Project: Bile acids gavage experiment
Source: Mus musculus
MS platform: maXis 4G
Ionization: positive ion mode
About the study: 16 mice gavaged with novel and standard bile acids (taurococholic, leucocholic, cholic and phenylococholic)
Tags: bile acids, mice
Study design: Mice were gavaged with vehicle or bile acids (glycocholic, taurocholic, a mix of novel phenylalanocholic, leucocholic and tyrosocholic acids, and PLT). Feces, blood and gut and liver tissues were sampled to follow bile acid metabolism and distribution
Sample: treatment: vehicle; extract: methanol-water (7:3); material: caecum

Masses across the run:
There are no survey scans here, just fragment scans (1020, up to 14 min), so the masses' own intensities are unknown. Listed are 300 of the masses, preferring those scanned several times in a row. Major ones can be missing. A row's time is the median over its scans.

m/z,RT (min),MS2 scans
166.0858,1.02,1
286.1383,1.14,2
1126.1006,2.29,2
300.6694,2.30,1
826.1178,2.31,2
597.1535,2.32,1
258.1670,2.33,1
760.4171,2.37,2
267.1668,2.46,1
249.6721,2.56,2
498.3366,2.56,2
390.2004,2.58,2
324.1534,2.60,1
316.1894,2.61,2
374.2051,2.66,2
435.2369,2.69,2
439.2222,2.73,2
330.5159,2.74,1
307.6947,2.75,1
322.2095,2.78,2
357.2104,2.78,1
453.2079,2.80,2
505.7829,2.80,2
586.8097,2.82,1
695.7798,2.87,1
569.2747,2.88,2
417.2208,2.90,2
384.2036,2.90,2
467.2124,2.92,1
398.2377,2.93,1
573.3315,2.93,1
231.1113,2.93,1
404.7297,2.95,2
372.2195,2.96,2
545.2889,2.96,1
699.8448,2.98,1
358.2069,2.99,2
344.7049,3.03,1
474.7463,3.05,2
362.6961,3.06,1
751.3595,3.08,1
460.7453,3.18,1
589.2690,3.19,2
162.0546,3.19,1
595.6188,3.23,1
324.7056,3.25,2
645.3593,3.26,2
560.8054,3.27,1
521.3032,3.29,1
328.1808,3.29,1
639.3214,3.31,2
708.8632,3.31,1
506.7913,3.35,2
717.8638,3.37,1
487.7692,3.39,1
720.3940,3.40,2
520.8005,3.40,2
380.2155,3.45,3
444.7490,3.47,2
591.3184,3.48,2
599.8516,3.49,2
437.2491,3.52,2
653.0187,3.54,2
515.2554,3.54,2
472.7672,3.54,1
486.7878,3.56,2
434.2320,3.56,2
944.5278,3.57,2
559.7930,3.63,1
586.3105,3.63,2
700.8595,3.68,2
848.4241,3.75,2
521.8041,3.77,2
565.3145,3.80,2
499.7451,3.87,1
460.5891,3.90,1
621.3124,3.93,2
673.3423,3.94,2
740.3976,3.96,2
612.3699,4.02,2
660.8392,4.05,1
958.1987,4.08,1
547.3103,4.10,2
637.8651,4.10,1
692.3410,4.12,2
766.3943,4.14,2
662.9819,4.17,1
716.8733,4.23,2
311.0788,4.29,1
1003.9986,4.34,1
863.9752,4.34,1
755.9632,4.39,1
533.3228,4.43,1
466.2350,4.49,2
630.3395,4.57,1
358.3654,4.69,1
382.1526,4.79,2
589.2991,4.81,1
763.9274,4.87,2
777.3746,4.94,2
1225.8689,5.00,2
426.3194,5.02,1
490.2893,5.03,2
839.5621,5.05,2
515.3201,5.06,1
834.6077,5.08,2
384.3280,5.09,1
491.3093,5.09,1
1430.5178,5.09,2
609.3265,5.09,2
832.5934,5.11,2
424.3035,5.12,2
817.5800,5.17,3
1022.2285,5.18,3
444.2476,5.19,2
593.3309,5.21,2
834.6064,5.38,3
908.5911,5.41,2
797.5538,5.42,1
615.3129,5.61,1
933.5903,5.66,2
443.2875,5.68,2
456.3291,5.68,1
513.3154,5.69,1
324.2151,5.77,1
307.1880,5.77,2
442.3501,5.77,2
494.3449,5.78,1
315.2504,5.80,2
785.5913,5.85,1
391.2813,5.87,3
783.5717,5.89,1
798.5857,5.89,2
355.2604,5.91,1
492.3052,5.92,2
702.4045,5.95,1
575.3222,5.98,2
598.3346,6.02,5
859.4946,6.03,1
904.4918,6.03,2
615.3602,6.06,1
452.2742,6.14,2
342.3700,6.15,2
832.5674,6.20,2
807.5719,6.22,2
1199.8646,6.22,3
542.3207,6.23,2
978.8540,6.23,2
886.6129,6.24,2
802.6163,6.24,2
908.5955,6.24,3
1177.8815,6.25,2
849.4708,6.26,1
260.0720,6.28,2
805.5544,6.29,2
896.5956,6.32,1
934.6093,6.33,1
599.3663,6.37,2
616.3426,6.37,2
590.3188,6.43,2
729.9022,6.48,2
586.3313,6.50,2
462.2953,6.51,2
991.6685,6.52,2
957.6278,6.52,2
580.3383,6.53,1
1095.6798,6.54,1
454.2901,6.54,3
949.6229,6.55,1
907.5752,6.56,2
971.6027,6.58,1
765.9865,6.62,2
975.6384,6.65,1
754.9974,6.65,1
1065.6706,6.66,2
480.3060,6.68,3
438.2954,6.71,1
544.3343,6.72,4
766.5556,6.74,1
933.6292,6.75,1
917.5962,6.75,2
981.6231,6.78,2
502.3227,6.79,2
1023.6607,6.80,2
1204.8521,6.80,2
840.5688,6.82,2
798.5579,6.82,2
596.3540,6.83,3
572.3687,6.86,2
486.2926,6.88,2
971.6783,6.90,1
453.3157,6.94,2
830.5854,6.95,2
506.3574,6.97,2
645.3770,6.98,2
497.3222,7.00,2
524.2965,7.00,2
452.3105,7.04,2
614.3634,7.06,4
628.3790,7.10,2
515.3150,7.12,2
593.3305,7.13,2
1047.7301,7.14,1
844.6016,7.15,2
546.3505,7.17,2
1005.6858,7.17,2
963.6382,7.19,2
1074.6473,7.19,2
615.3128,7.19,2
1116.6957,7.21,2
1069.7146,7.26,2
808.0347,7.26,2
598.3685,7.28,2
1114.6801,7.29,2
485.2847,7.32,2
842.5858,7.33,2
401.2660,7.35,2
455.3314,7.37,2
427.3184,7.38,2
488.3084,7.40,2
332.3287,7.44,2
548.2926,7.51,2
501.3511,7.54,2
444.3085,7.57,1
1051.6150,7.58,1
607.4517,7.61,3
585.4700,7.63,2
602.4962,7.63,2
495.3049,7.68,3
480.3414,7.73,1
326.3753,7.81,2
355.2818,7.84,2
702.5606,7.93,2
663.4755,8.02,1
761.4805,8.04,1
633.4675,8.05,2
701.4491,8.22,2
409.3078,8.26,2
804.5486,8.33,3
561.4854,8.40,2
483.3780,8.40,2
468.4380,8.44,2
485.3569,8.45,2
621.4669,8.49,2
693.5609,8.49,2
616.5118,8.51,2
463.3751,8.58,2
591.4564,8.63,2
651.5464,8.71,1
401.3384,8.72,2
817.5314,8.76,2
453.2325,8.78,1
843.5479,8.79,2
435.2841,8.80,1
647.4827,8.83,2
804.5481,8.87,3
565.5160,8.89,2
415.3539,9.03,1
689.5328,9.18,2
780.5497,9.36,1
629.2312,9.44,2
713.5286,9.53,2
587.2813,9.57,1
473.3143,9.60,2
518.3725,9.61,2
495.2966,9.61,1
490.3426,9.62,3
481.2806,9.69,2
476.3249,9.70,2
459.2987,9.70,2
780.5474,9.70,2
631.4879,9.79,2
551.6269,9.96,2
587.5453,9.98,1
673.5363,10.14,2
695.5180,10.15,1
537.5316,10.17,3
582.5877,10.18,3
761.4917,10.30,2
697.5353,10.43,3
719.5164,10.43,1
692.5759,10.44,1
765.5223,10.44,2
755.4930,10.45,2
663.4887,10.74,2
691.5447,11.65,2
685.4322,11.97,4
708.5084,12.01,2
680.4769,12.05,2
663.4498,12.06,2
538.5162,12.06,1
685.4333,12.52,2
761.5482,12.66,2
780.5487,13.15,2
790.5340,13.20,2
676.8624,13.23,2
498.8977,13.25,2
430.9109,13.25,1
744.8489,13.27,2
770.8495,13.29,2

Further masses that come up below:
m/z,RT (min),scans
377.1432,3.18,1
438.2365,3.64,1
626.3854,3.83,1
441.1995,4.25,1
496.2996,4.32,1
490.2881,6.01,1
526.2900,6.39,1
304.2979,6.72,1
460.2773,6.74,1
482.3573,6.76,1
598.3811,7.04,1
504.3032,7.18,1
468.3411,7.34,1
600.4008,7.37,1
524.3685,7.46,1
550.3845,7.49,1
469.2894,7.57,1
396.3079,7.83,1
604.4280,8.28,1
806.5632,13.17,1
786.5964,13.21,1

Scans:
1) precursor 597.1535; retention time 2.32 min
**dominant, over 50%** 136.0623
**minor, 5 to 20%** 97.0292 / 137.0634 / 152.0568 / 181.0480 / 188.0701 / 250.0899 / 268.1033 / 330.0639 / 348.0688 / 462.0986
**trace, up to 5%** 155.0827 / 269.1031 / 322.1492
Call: Tentatively Nc1ncnc2c1ncn2C1OC(COP(=O)(O)OC2C(CO)OC(n3cnc4c(N)ncnc43)C2O)C(O)C1O or a related isomer (C20H25N10O10P, [M+H]+). Estimated probability 0.52. Likely class: Purine nucleotides.
Peaks: 97.0292: C5H5O2+ | 136.0623: C5H6N5+ | 152.0568: C5H6N5O+
Ranked candidates for C20H25N10O10P [M+H]+: Nc1ncnc2c1ncn2C1OC(COP(=O)(O)OC2C(CO)OC(n3cnc4c(N)ncnc43)C2O)C(O)C1O: 31% | Nc1ncnc2c1ncn2C1OC(COP(=O)(O)OC2C(O)C(CO)OC2n2cnc3c(N)ncnc32)C(O)C1O: 10% | Nc1ncnc2c1ncn2C1OC(COP(=O)(O)OCC2OC(n3cnc4c(N)ncnc43)C(O)C2O)C(O)C1O: 4% | COC1OC(n2cnc3c(N)ncnc32)C(O)C1OP(=O)(O)OCC1OC(n2cnc3c(N)ncnc32)C(O)C1O: 4% | none of these: 51%

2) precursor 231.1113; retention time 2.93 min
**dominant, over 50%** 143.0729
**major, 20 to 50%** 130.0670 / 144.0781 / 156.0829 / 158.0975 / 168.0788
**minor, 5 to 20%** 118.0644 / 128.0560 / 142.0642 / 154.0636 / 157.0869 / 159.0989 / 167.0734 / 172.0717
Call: Tentatively Tetrahydroharman-3-carboxylic acid, CC1NC(C(=O)O)Cc2c1[nH]c1ccccc21 or a related isomer (C13H14N2O2, [M+H]+). Estimated probability 0.63. Likely class: Harmala alkaloids. This scan alone may not settle the call.
Peaks: 143.0729: C10H9N+• | 158.0975: C11H12N+ loss of C2H3NO2 | 167.0734: C12H9N+•
Ranked candidates for C13H14N2O2 [M+H]+: Tetrahydroharman-3-carboxylic acid, CC1NC(C(=O)O)Cc2c1[nH]c1ccccc21: 44% | CC1NCC(C(=O)O)c2c1[nH]c1ccccc21: 5% | CC1NC(=O)C(O)Cc2c1[nH]c1ccccc21: 4% | CC1c2c([nH]c3ccccc23)CNC1C(=O)O: 3% | none of these: 44%

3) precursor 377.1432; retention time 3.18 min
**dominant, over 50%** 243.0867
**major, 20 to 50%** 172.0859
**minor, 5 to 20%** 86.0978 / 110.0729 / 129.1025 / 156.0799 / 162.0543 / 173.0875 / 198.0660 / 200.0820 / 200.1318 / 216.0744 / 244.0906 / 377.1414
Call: Likely Riboflavin, Cc1cc2nc3c(=O)[nH]c(=O)nc-3n(CC(O)C(O)C(O)CO)c2cc1C (C17H20N4O6, [M+H]+). Estimated probability 0.89. Likely class: Pteridines and derivatives.
Peaks: 129.1025: C6H13N2O+ | 198.0660: C11H8N3O+ loss of C6H13NO5 | 200.0820: C11H10N3O+ loss of C6H11NO5 | 216.0744: C8H12N2O5+• | 243.0867: C11H15O6+ loss of C6H6N4
Ranked candidates for C17H20N4O6 [M+H]+: Riboflavin, Cc1cc2nc3c(=O)[nH]c(=O)nc-3n(CC(O)C(O)C(O)CO)c2cc1C: 89% | none of these: 11%

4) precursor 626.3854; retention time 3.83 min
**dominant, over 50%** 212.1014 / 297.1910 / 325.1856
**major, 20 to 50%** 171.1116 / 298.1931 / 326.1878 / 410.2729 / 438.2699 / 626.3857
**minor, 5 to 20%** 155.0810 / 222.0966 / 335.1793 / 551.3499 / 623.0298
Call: Tentatively CCC(C)C(NC(=O)CNC(=O)C(CC(C)C)NC(=O)C1CCCN1)C(=O)NC(C(=O)NCC(=O)NCC(=O)O)C(C)CC or a related isomer (C29H51N7O8, [M+H]+). Estimated probability 0.51. Likely class: Polypeptides.
Peaks: 297.1910: C13H29O7+ | 410.2729: C15H36N7O6+ | 626.3857: C29H52N7O8+ precursor

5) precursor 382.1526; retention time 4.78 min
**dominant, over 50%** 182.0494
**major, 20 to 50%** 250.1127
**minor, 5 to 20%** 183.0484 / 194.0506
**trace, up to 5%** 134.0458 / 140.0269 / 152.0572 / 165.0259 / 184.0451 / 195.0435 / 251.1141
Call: Likely CSc1nc(NCC=C(C)C)c2ncn(C3OC(CO)C(O)C3O)c2n1 (C16H23N5O4S, [M+H]+). Estimated probability 0.77. Likely class: Purine nucleosides.
Peaks: 183.0484: C9H11O2S+ loss of C7H13N5O2 | 194.0506: C7H8N5S+ loss of C9H16O4 | 250.1127: C11H16N5S+ (*n1cnc2c(NCC=C(C)C)nc(SC)nc21)
Ranked candidates for C16H23N5O4S [M+H]+: CSc1nc(NCC=C(C)C)c2ncn(C3OC(CO)C(O)C3O)c2n1: 77% | none of these: 23%

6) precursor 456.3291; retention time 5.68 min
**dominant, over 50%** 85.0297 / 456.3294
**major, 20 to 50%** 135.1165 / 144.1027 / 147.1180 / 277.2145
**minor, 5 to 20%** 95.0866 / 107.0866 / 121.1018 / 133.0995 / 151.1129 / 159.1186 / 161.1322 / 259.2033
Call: Lipid: CAR 18:2;O2 (C25H45NO6, [M+H]+). The places of the oxygens and of any double bond are not determined.
Peaks: 95.0866: C7H11+ | 107.0866: C8H11+ | 121.1018: C9H13+ | 135.1165: C10H15+ | 144.1027: C7H14NO2+ | 147.1180: C11H15+ | 151.1129: C10H15O+ | 161.1322: C12H17+ | 456.3294: C25H46NO6+ precursor

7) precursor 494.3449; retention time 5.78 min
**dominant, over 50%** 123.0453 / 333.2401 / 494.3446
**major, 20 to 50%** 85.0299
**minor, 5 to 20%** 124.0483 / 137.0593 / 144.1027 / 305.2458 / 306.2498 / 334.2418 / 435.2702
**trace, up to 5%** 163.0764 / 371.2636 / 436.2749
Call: acylcarnitine; CAR 21:4;O2; C28H47NO6; [M+H]+. Only the carbons, unsaturation and extra oxygens of the chain are known.
Peaks: 123.0453: C7H7O2+ | 137.0593: C8H9O2+ | 144.1027: C7H14NO2+ | 163.0764: C10H11O2+ | 494.3446: C28H48NO6+ precursor

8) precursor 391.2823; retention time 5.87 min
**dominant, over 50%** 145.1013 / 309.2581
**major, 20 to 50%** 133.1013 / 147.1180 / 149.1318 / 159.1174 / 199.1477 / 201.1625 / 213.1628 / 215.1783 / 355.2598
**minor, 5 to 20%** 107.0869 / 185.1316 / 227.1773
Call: 12-Ketolithocholic acid, C24H38O4, [M+H]+, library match (level 2). SMILES CC(CCC(=O)O)C1CCC2C3CCC4CC(O)CCC4(C)C3CC(=O)C12C. Belongs to Lipids and lipid-like molecules > Steroids and steroid derivatives.
Peaks: 133.1013: C10H13+ | 145.1013: C11H13+ | 147.1180: C11H15+ | 159.1174: C12H15+ | 199.1477: C15H19+ loss of C9H20O4 | 309.2581: C23H33+

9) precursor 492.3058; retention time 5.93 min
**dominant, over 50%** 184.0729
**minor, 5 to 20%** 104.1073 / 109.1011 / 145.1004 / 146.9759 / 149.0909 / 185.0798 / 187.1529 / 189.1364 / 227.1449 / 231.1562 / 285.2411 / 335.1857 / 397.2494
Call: [M+H]+ of LPC 16:2, C24H46NO7P (rule-based lipid annotation).
Peaks: 104.1073: C5H14NO+ | 109.1011: C8H13+ | 184.0729: C5H15NO4P+ | 227.1449: C16H19O+ | 397.2494: C22H38O4P+

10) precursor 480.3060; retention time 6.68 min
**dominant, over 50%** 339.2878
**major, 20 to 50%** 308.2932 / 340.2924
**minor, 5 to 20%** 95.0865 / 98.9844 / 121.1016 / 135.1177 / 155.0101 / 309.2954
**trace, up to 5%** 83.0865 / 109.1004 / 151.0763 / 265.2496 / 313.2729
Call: lysophosphatidylethanolamine; LPE 18:1; C23H46NO7P; [M+H]+. The chain is known only by its carbons and double bonds.
Peaks: 95.0865: C7H11+ | 98.9844: H4O4P+ | 121.1016: C9H13+ | 135.1177: C10H15+ | 155.0101: C3H8O5P+

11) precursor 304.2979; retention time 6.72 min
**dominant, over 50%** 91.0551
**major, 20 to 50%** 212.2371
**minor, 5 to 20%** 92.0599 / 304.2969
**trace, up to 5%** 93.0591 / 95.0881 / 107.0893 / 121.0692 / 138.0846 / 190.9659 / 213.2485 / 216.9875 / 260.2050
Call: Likely Benzododecinium, CCCCCCCCCCCC[N+](C)(C)Cc1ccccc1 or a close isomer (C21H38N, [M]+). Estimated probability 0.90. Likely class: Benzene and substituted derivatives. This scan alone may not settle the call.
Peaks: 91.0551: C7H7+ | 212.2371: C14H30N+ loss of C7H8

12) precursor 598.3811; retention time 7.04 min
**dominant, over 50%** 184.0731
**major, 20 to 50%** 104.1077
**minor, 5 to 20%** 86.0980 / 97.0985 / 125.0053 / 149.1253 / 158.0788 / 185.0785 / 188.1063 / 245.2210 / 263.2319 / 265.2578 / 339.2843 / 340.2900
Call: lysophosphatidylcholine; LPC 24:5; C32H56NO7P; [M+H]+.
Peaks: 104.1077: C5H14NO+ | 184.0731: C5H15NO4P+

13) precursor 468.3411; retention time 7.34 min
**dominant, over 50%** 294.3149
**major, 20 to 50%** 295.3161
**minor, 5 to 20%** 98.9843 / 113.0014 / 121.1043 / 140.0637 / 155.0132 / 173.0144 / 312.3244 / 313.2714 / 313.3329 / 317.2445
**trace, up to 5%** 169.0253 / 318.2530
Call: A weak lead: LPE O-18:0, C23H50NO6P, [M+H]+. This scan alone may not settle the call. Estimated probability 0.61.
Peaks: 98.9843: H4O4P+ | 294.3149: C20H40N+

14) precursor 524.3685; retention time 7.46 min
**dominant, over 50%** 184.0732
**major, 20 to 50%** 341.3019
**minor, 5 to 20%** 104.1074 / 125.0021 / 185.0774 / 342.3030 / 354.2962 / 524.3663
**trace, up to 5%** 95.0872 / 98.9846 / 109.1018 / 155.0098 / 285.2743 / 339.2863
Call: Level 3: LPC 18:0 | C26H54NO7P | [M+H]+.
Peaks: 104.1074: C5H14NO+ | 184.0732: C5H15NO4P+ | 524.3663: C26H55NO7P+ precursor

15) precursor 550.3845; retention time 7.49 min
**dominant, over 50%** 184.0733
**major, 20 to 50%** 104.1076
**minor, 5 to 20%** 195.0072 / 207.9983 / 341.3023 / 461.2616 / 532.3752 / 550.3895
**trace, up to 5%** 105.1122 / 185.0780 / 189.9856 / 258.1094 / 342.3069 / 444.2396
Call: Fragments are those of a lysophosphatidylcholine. Mass fits LPC 20:1, C28H56NO7P, as [M+H]+.
Peaks: 104.1076: C5H14NO+ | 184.0733: C5H15NO4P+ | 532.3752: C28H55NO6P+ loss of H2O | 550.3895: C28H57NO7P+ precursor

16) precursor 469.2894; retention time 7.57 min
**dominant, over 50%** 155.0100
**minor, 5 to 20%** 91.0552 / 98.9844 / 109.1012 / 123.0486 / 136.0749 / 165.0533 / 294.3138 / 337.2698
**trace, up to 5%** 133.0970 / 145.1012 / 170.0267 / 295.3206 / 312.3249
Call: A weak lead: LPG O-16:1, C22H45O8P, [M+H]+. This scan alone may not settle the call. Estimated probability 0.64.
Peaks: 91.0552: C7H7+ | 98.9844: H4O4P+ | 109.1012: C8H13+ | 145.1012: C11H13+ | 155.0100: C3H8O5P+

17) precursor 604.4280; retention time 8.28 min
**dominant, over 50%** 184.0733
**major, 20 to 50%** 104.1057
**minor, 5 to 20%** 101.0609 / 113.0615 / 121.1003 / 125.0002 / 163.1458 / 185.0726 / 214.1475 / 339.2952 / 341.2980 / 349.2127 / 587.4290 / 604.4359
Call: Probably LPC 24:2 or its isomer PC O-24:2, C32H62NO7P, as [M+H]+. Estimated probability 0.76.
Peaks: 101.0609: C5H9O2+ | 125.0002: C2H6O4P+ | 184.0733: C5H15NO4P+ | 604.4359: C32H63NO7P+ precursor

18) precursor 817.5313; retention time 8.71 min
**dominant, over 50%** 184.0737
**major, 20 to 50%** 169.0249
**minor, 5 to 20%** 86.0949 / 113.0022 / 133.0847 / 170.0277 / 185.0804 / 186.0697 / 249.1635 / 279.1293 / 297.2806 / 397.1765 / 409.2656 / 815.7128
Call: A weak lead: PC 34:5;O3, C42H74NO11P, [M+NH4]+. Estimated probability 0.59.
Peaks: 169.0249: C6H5N2O4+ | 184.0737: C5H15NO4P+ | 185.0804: C9H13O4+ | 249.1635: C19H21+ | 297.2806: C19H37O2+

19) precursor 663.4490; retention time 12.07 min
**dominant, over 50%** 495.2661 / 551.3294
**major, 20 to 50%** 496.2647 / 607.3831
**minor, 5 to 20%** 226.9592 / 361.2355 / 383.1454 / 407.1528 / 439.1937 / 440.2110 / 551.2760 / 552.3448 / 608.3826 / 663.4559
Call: Likely Tris(2,4-di-tert-butylphenyl)phosphate, CC(C)(C)c1ccc(OP(=O)(Oc2ccc(C(C)(C)C)cc2C(C)(C)C)Oc2ccc(C(C)(C)C)cc2C(C)(C)C)c(C(C)(C)C)c1 or a close isomer (C42H63O4P, [M+H]+). Estimated probability 0.76. Likely class: Organic phosphoric acids and derivatives.
Peaks: 495.2661: C30H40O4P+ loss of C12H24 | 551.3294: C34H48O4P+ loss of C8H16 | 663.4559: C42H64O4P+ precursor
Ranked candidates for C42H63O4P [M+H]+: Tris(2,4-di-tert-butylphenyl)phosphate, CC(C)(C)c1ccc(OP(=O)(Oc2ccc(C(C)(C)C)cc2C(C)(C)C)Oc2ccc(C(C)(C)C)cc2C(C)(C)C)c(C(C)(C)C)c1: 47% | tris(2,5-ditert-butylphenyl) phosphate, CC(C)(C)c1ccc(C(C)(C)C)c(OP(=O)(Oc2cc(C(C)(C)C)ccc2C(C)(C)C)Oc2cc(C(C)(C)C)ccc2C(C)(C)C)c1: 3% | none of these: 50%

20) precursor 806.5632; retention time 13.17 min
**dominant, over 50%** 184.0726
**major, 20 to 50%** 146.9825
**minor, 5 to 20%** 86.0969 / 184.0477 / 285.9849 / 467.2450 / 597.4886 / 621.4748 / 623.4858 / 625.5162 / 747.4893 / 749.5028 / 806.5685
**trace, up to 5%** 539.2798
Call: Probably PC 38:6, C46H80NO8P, as [M+H]+. Estimated probability 0.76.
Peaks: 86.0969: C5H12N+ | 539.2798: C28H44O8P+ | 623.4858: C44H63O2+ | 625.5162: C34H74O7P+ loss of C12H7NO | 806.5685: C46H81NO8P+ precursor

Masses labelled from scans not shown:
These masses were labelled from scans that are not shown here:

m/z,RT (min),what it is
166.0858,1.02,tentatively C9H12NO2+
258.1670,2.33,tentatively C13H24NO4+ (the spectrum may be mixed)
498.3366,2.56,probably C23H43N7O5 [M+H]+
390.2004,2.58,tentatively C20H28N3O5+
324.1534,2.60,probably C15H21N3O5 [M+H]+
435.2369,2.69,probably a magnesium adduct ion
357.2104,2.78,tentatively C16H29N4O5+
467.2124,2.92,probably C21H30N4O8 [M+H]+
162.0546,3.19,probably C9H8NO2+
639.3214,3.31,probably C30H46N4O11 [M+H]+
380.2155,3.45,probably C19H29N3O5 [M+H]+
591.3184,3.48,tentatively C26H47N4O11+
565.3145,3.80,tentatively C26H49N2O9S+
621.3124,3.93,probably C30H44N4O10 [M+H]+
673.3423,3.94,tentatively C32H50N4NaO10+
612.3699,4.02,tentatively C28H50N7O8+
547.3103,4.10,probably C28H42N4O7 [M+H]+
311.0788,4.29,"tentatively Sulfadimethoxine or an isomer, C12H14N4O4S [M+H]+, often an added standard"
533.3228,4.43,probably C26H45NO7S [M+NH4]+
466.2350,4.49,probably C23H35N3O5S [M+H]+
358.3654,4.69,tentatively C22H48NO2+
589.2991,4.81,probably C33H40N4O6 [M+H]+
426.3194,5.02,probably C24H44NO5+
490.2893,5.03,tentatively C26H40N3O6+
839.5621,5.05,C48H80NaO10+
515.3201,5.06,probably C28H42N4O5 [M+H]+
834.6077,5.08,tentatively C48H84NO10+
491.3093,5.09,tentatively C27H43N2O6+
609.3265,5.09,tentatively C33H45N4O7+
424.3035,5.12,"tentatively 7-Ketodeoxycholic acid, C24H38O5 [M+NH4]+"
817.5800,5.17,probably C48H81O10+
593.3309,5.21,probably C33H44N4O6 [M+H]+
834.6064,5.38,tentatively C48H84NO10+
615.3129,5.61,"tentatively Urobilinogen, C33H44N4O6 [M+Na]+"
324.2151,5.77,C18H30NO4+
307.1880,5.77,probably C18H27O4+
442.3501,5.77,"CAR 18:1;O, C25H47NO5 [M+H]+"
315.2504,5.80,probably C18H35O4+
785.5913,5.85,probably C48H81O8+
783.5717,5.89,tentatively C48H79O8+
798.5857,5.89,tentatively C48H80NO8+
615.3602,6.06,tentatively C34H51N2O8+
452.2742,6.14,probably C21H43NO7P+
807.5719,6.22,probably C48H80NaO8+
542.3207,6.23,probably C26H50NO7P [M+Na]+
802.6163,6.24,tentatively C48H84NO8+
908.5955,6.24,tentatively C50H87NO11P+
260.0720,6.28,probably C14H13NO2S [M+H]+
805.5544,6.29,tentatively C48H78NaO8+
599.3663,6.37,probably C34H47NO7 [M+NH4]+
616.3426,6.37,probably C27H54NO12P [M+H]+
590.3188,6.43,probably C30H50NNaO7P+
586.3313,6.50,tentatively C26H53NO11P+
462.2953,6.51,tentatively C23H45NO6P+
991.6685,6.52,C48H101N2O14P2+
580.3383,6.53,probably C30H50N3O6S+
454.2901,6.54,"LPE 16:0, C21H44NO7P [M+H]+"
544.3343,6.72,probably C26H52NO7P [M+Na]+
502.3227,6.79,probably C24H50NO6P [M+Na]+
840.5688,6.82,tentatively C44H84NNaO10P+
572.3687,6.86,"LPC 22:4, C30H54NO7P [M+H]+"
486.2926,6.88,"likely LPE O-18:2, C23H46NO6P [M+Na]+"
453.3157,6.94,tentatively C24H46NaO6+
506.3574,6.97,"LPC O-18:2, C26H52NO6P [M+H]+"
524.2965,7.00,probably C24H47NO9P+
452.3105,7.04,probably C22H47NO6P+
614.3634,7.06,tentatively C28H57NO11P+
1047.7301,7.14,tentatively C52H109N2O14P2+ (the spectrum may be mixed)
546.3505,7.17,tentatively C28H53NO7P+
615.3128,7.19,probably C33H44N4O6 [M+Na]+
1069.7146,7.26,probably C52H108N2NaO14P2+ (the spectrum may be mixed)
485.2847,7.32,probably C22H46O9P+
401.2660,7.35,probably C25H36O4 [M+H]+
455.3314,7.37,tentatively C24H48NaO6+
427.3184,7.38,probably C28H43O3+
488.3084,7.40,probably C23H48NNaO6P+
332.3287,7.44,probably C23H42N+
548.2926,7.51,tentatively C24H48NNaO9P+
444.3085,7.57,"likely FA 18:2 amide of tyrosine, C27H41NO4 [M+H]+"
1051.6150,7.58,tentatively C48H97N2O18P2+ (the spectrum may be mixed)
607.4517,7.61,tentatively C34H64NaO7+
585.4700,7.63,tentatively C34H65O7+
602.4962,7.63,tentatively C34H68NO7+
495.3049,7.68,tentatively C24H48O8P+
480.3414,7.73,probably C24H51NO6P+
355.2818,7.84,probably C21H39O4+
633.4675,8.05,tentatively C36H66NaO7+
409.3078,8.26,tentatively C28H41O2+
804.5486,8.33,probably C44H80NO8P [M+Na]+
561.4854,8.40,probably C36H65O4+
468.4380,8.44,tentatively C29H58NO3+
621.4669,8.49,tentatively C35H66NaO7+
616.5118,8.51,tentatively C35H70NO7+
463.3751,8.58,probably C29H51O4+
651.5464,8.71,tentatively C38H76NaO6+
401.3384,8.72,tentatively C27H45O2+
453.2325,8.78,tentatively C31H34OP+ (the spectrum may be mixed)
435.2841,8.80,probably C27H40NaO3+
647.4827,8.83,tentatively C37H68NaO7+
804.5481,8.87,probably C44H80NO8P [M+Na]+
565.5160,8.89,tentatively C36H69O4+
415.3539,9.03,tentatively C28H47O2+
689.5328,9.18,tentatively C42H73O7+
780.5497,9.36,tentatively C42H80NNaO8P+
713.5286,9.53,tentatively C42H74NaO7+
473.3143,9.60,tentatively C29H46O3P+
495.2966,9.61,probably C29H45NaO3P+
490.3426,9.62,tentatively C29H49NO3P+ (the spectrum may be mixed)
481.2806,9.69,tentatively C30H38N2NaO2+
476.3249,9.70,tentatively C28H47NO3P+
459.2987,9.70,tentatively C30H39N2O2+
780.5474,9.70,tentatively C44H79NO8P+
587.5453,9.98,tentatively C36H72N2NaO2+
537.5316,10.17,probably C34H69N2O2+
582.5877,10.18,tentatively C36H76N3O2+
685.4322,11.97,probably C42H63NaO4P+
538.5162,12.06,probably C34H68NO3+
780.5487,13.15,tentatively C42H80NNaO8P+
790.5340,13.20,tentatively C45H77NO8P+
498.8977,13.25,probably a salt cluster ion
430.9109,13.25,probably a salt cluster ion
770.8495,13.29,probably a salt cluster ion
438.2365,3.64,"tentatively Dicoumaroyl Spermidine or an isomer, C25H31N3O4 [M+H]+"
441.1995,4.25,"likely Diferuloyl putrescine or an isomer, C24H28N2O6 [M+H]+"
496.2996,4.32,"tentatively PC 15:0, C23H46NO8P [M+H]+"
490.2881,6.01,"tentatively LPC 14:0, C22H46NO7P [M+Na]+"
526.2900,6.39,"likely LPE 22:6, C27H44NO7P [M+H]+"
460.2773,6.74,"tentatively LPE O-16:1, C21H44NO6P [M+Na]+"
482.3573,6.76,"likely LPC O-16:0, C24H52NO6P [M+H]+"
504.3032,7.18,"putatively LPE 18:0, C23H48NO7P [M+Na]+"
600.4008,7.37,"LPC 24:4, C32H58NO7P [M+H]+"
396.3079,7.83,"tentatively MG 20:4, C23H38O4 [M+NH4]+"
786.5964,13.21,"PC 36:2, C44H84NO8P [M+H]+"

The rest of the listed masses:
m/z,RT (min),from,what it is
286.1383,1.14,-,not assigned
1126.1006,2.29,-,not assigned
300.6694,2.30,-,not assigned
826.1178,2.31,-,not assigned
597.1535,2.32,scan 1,"tentatively Nc1ncnc2c1ncn2C1OC(COP(=O)(O)OC2C(CO)OC(n3cnc4c(N)ncnc43)C2O)C(O)C1O or an isomer, C20H25N10O10P [M+H]+"
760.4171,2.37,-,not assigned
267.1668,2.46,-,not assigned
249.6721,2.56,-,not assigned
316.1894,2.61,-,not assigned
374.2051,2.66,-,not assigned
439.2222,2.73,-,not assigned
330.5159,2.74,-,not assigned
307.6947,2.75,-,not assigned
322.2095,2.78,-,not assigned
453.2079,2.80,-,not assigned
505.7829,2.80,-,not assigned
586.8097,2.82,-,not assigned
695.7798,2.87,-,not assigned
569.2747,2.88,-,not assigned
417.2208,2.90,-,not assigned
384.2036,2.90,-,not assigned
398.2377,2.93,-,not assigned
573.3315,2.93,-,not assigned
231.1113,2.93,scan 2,"tentatively Tetrahydroharman-3-carboxylic acid or an isomer, C13H14N2O2 [M+H]+"
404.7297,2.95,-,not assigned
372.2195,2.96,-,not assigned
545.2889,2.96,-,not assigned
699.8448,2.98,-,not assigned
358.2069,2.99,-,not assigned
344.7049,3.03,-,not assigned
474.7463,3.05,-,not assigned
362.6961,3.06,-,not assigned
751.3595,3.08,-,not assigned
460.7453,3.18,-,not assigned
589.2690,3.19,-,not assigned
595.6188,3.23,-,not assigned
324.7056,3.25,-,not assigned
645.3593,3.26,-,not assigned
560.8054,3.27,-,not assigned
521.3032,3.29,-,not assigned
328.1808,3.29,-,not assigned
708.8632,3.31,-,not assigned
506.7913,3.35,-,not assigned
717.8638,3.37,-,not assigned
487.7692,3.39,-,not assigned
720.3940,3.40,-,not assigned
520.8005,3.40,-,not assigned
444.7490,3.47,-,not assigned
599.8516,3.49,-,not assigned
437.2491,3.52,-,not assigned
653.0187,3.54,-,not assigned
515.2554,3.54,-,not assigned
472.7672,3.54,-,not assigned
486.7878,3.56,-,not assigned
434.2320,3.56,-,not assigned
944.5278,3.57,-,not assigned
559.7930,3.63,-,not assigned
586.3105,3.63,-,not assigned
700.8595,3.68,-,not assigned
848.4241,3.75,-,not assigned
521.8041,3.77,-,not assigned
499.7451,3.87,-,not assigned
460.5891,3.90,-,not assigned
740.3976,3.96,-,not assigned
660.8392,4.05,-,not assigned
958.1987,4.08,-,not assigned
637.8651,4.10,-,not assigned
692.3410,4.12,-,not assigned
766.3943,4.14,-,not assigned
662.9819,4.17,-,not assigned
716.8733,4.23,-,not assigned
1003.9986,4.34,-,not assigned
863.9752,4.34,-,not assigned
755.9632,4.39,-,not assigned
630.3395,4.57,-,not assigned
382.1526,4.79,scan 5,"likely CSc1nc(NCC=C(C)C)c2ncn(C3OC(CO)C(O)C3O)c2n1, C16H23N5O4S [M+H]+"
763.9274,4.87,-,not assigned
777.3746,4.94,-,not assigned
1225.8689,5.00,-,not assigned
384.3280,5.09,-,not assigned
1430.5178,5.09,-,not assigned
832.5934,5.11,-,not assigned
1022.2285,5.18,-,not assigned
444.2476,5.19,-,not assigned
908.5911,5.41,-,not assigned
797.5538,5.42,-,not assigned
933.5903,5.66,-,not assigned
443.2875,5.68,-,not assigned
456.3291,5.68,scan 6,"CAR 18:2;O2, C25H45NO6 [M+H]+"
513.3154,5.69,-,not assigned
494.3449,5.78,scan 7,"CAR 21:4;O2, C28H47NO6 [M+H]+"
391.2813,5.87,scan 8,"putatively 12-Ketolithocholic acid, C24H38O4 [M+H]+"
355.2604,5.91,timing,probably [M+H-2H2O]+ of the molecule that gives 391.2813 (putatively 12-Ketolithocholic acid)
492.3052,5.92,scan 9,"LPC 16:2, C24H46NO7P [M+H]+"
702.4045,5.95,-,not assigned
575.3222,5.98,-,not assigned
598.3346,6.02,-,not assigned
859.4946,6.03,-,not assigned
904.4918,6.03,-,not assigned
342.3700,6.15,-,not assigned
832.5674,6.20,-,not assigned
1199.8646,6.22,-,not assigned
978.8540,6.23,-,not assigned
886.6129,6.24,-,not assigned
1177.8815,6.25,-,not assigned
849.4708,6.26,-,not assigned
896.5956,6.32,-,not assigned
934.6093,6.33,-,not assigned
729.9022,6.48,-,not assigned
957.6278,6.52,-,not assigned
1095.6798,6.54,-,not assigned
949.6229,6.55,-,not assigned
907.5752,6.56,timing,probably [2M+H]+ of the molecule that gives 454.2901 (LPE 16:0)
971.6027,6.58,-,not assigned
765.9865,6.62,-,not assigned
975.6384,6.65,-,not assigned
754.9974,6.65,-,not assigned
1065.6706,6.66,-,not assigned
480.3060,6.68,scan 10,"LPE 18:1, C23H46NO7P [M+H]+"
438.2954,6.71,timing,probably [M+H]+ of the molecule that gives 460.2773 (tentatively LPE O-16:1)
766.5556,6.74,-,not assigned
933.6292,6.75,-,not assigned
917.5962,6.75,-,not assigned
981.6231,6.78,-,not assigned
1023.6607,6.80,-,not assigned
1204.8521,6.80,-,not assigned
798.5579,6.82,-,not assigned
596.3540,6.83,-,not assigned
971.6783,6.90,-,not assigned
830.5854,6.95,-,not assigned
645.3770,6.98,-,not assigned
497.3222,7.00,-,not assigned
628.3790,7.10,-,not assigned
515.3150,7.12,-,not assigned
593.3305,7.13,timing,probably [M+H]+ of the molecule that gives 615.3128 (C33H44N4O6)
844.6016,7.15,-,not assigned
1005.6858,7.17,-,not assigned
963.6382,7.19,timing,probably [2M+H]+ of the molecule that gives 504.3032 (putatively LPE 18:0)
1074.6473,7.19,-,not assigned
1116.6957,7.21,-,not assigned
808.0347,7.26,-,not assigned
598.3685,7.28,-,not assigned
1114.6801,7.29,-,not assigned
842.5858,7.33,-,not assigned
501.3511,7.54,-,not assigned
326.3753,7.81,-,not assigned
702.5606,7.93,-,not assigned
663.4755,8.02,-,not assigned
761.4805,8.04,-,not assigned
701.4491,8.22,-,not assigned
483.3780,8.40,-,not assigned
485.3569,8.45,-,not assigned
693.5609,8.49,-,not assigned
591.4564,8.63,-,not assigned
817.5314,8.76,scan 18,"tentatively PC 34:5;O3, C42H74NO11P [M+NH4]+"
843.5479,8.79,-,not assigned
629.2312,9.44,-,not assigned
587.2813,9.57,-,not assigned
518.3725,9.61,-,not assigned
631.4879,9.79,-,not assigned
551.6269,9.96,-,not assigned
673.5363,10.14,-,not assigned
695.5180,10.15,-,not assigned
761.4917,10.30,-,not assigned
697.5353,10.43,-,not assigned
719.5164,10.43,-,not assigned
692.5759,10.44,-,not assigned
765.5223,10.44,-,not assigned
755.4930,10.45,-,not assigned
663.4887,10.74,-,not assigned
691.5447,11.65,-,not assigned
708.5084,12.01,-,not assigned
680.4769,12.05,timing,"probably [M+NH4]+ of the molecule that gives 663.4498 (likely Tris(2,4-di-tert-butylphenyl)phosphate or an isomer), usually a lab contaminant"
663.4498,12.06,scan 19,"likely Tris(2,4-di-tert-butylphenyl)phosphate or an isomer, C42H63O4P [M+H]+, usually a lab contaminant"
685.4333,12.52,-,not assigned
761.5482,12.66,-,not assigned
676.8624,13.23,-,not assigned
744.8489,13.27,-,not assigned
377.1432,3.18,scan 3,"likely Riboflavin, C17H20N4O6 [M+H]+"
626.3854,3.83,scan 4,"tentatively CCC(C)C(NC(=O)CNC(=O)C(CC(C)C)NC(=O)C1CCCN1)C(=O)NC(C(=O)NCC(=O)NCC(=O)O)C(C)CC or an isomer, C29H51N7O8 [M+H]+"
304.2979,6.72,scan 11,"likely Benzododecinium or an isomer, C21H38N [M]+, usually a lab contaminant"
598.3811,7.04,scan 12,"LPC 24:5, C32H56NO7P [M+H]+"
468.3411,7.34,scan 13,"tentatively LPE O-18:0, C23H50NO6P [M+H]+"
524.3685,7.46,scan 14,"LPC 18:0, C26H54NO7P [M+H]+"
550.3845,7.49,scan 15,"LPC 20:1, C28H56NO7P [M+H]+"
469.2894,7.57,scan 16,"tentatively LPG O-16:1, C22H45O8P [M+H]+"
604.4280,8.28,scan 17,"likely LPC 24:2 or its isomer PC O-24:2, C32H62NO7P [M+H]+"
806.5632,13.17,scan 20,"likely PC 38:6, C46H80NO8P [M+H]+"

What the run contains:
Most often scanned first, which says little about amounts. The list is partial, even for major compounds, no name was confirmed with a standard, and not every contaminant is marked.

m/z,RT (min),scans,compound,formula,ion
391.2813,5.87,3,putatively 12-Ketolithocholic acid,C24H38O4,[M+H]+
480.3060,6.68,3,LPE 18:1,C23H46NO7P,[M+H]+
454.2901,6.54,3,LPE 16:0,C21H44NO7P,[M+H]+
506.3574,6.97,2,LPC O-18:2,C26H52NO6P,[M+H]+
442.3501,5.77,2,CAR 18:1;O,C25H47NO5,[M+H]+
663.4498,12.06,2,"likely Tris(2,4-di-tert-butylphenyl)phosphate or an isomer, usually a lab contaminant",C42H63O4P,[M+H]+
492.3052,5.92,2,LPC 16:2,C24H46NO7P,[M+H]+
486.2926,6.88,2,likely LPE O-18:2,C23H46NO6P,[M+Na]+
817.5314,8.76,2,tentatively PC 34:5;O3,C42H74NO11P,[M+NH4]+
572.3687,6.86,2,LPC 22:4,C30H54NO7P,[M+H]+
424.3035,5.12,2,tentatively 7-Ketodeoxycholic acid,C24H38O5,[M+NH4]+
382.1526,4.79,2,likely CSc1nc(NCC=C(C)C)c2ncn(C3OC(CO)C(O)C3O)c2n1,C16H23N5O4S,[M+H]+
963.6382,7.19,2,putatively LPE 18:0,C23H48NO7P,probably [2M+H]+
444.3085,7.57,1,likely FA 18:2 amide of tyrosine,C27H41NO4,[M+H]+
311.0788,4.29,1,"tentatively Sulfadimethoxine or an isomer, often an added standard",C12H14N4O4S,[M+H]+
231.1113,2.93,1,tentatively Tetrahydroharman-3-carboxylic acid or an isomer,C13H14N2O2,[M+H]+
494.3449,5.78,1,CAR 21:4;O2,C28H47NO6,[M+H]+
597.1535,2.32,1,tentatively Nc1ncnc2c1ncn2C1OC(COP(=O)(O)OC2C(CO)OC(n3cnc4c(N)ncnc43)C2O)C(O)C1O or an isomer,C20H25N10O10P,[M+H]+
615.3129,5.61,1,tentatively Urobilinogen,C33H44N4O6,[M+Na]+
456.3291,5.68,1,CAR 18:2;O2,C25H45NO6,[M+H]+
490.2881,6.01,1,tentatively LPC 14:0,C22H46NO7P,[M+Na]+
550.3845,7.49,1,LPC 20:1,C28H56NO7P,[M+H]+
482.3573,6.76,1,likely LPC O-16:0,C24H52NO6P,[M+H]+
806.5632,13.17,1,likely PC 38:6,C46H80NO8P,[M+H]+
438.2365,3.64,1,tentatively Dicoumaroyl Spermidine or an isomer,C25H31N3O4,[M+H]+
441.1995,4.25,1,likely Diferuloyl putrescine or an isomer,C24H28N2O6,[M+H]+
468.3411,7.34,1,tentatively LPE O-18:0,C23H50NO6P,[M+H]+
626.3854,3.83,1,tentatively CCC(C)C(NC(=O)CNC(=O)C(CC(C)C)NC(=O)C1CCCN1)C(=O)NC(C(=O)NCC(=O)NCC(=O)O)C(C)CC or an isomer,C29H51N7O8,[M+H]+
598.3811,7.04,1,LPC 24:5,C32H56NO7P,[M+H]+
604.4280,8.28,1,likely LPC 24:2 or its isomer PC O-24:2,C32H62NO7P,[M+H]+
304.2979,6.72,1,"likely Benzododecinium or an isomer, usually a lab contaminant",C21H38N,[M]+
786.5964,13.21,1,PC 36:2,C44H84NO8P,[M+H]+
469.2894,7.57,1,tentatively LPG O-16:1,C22H45O8P,[M+H]+
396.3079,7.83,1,tentatively MG 20:4,C23H38O4,[M+NH4]+
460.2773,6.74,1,tentatively LPE O-16:1,C21H44NO6P,[M+Na]+
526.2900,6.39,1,likely LPE 22:6,C27H44NO7P,[M+H]+
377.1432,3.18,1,likely Riboflavin,C17H20N4O6,[M+H]+
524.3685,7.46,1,LPC 18:0,C26H54NO7P,[M+H]+
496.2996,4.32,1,tentatively PC 15:0,C23H46NO8P,[M+H]+
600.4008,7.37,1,LPC 24:4,C32H58NO7P,[M+H]+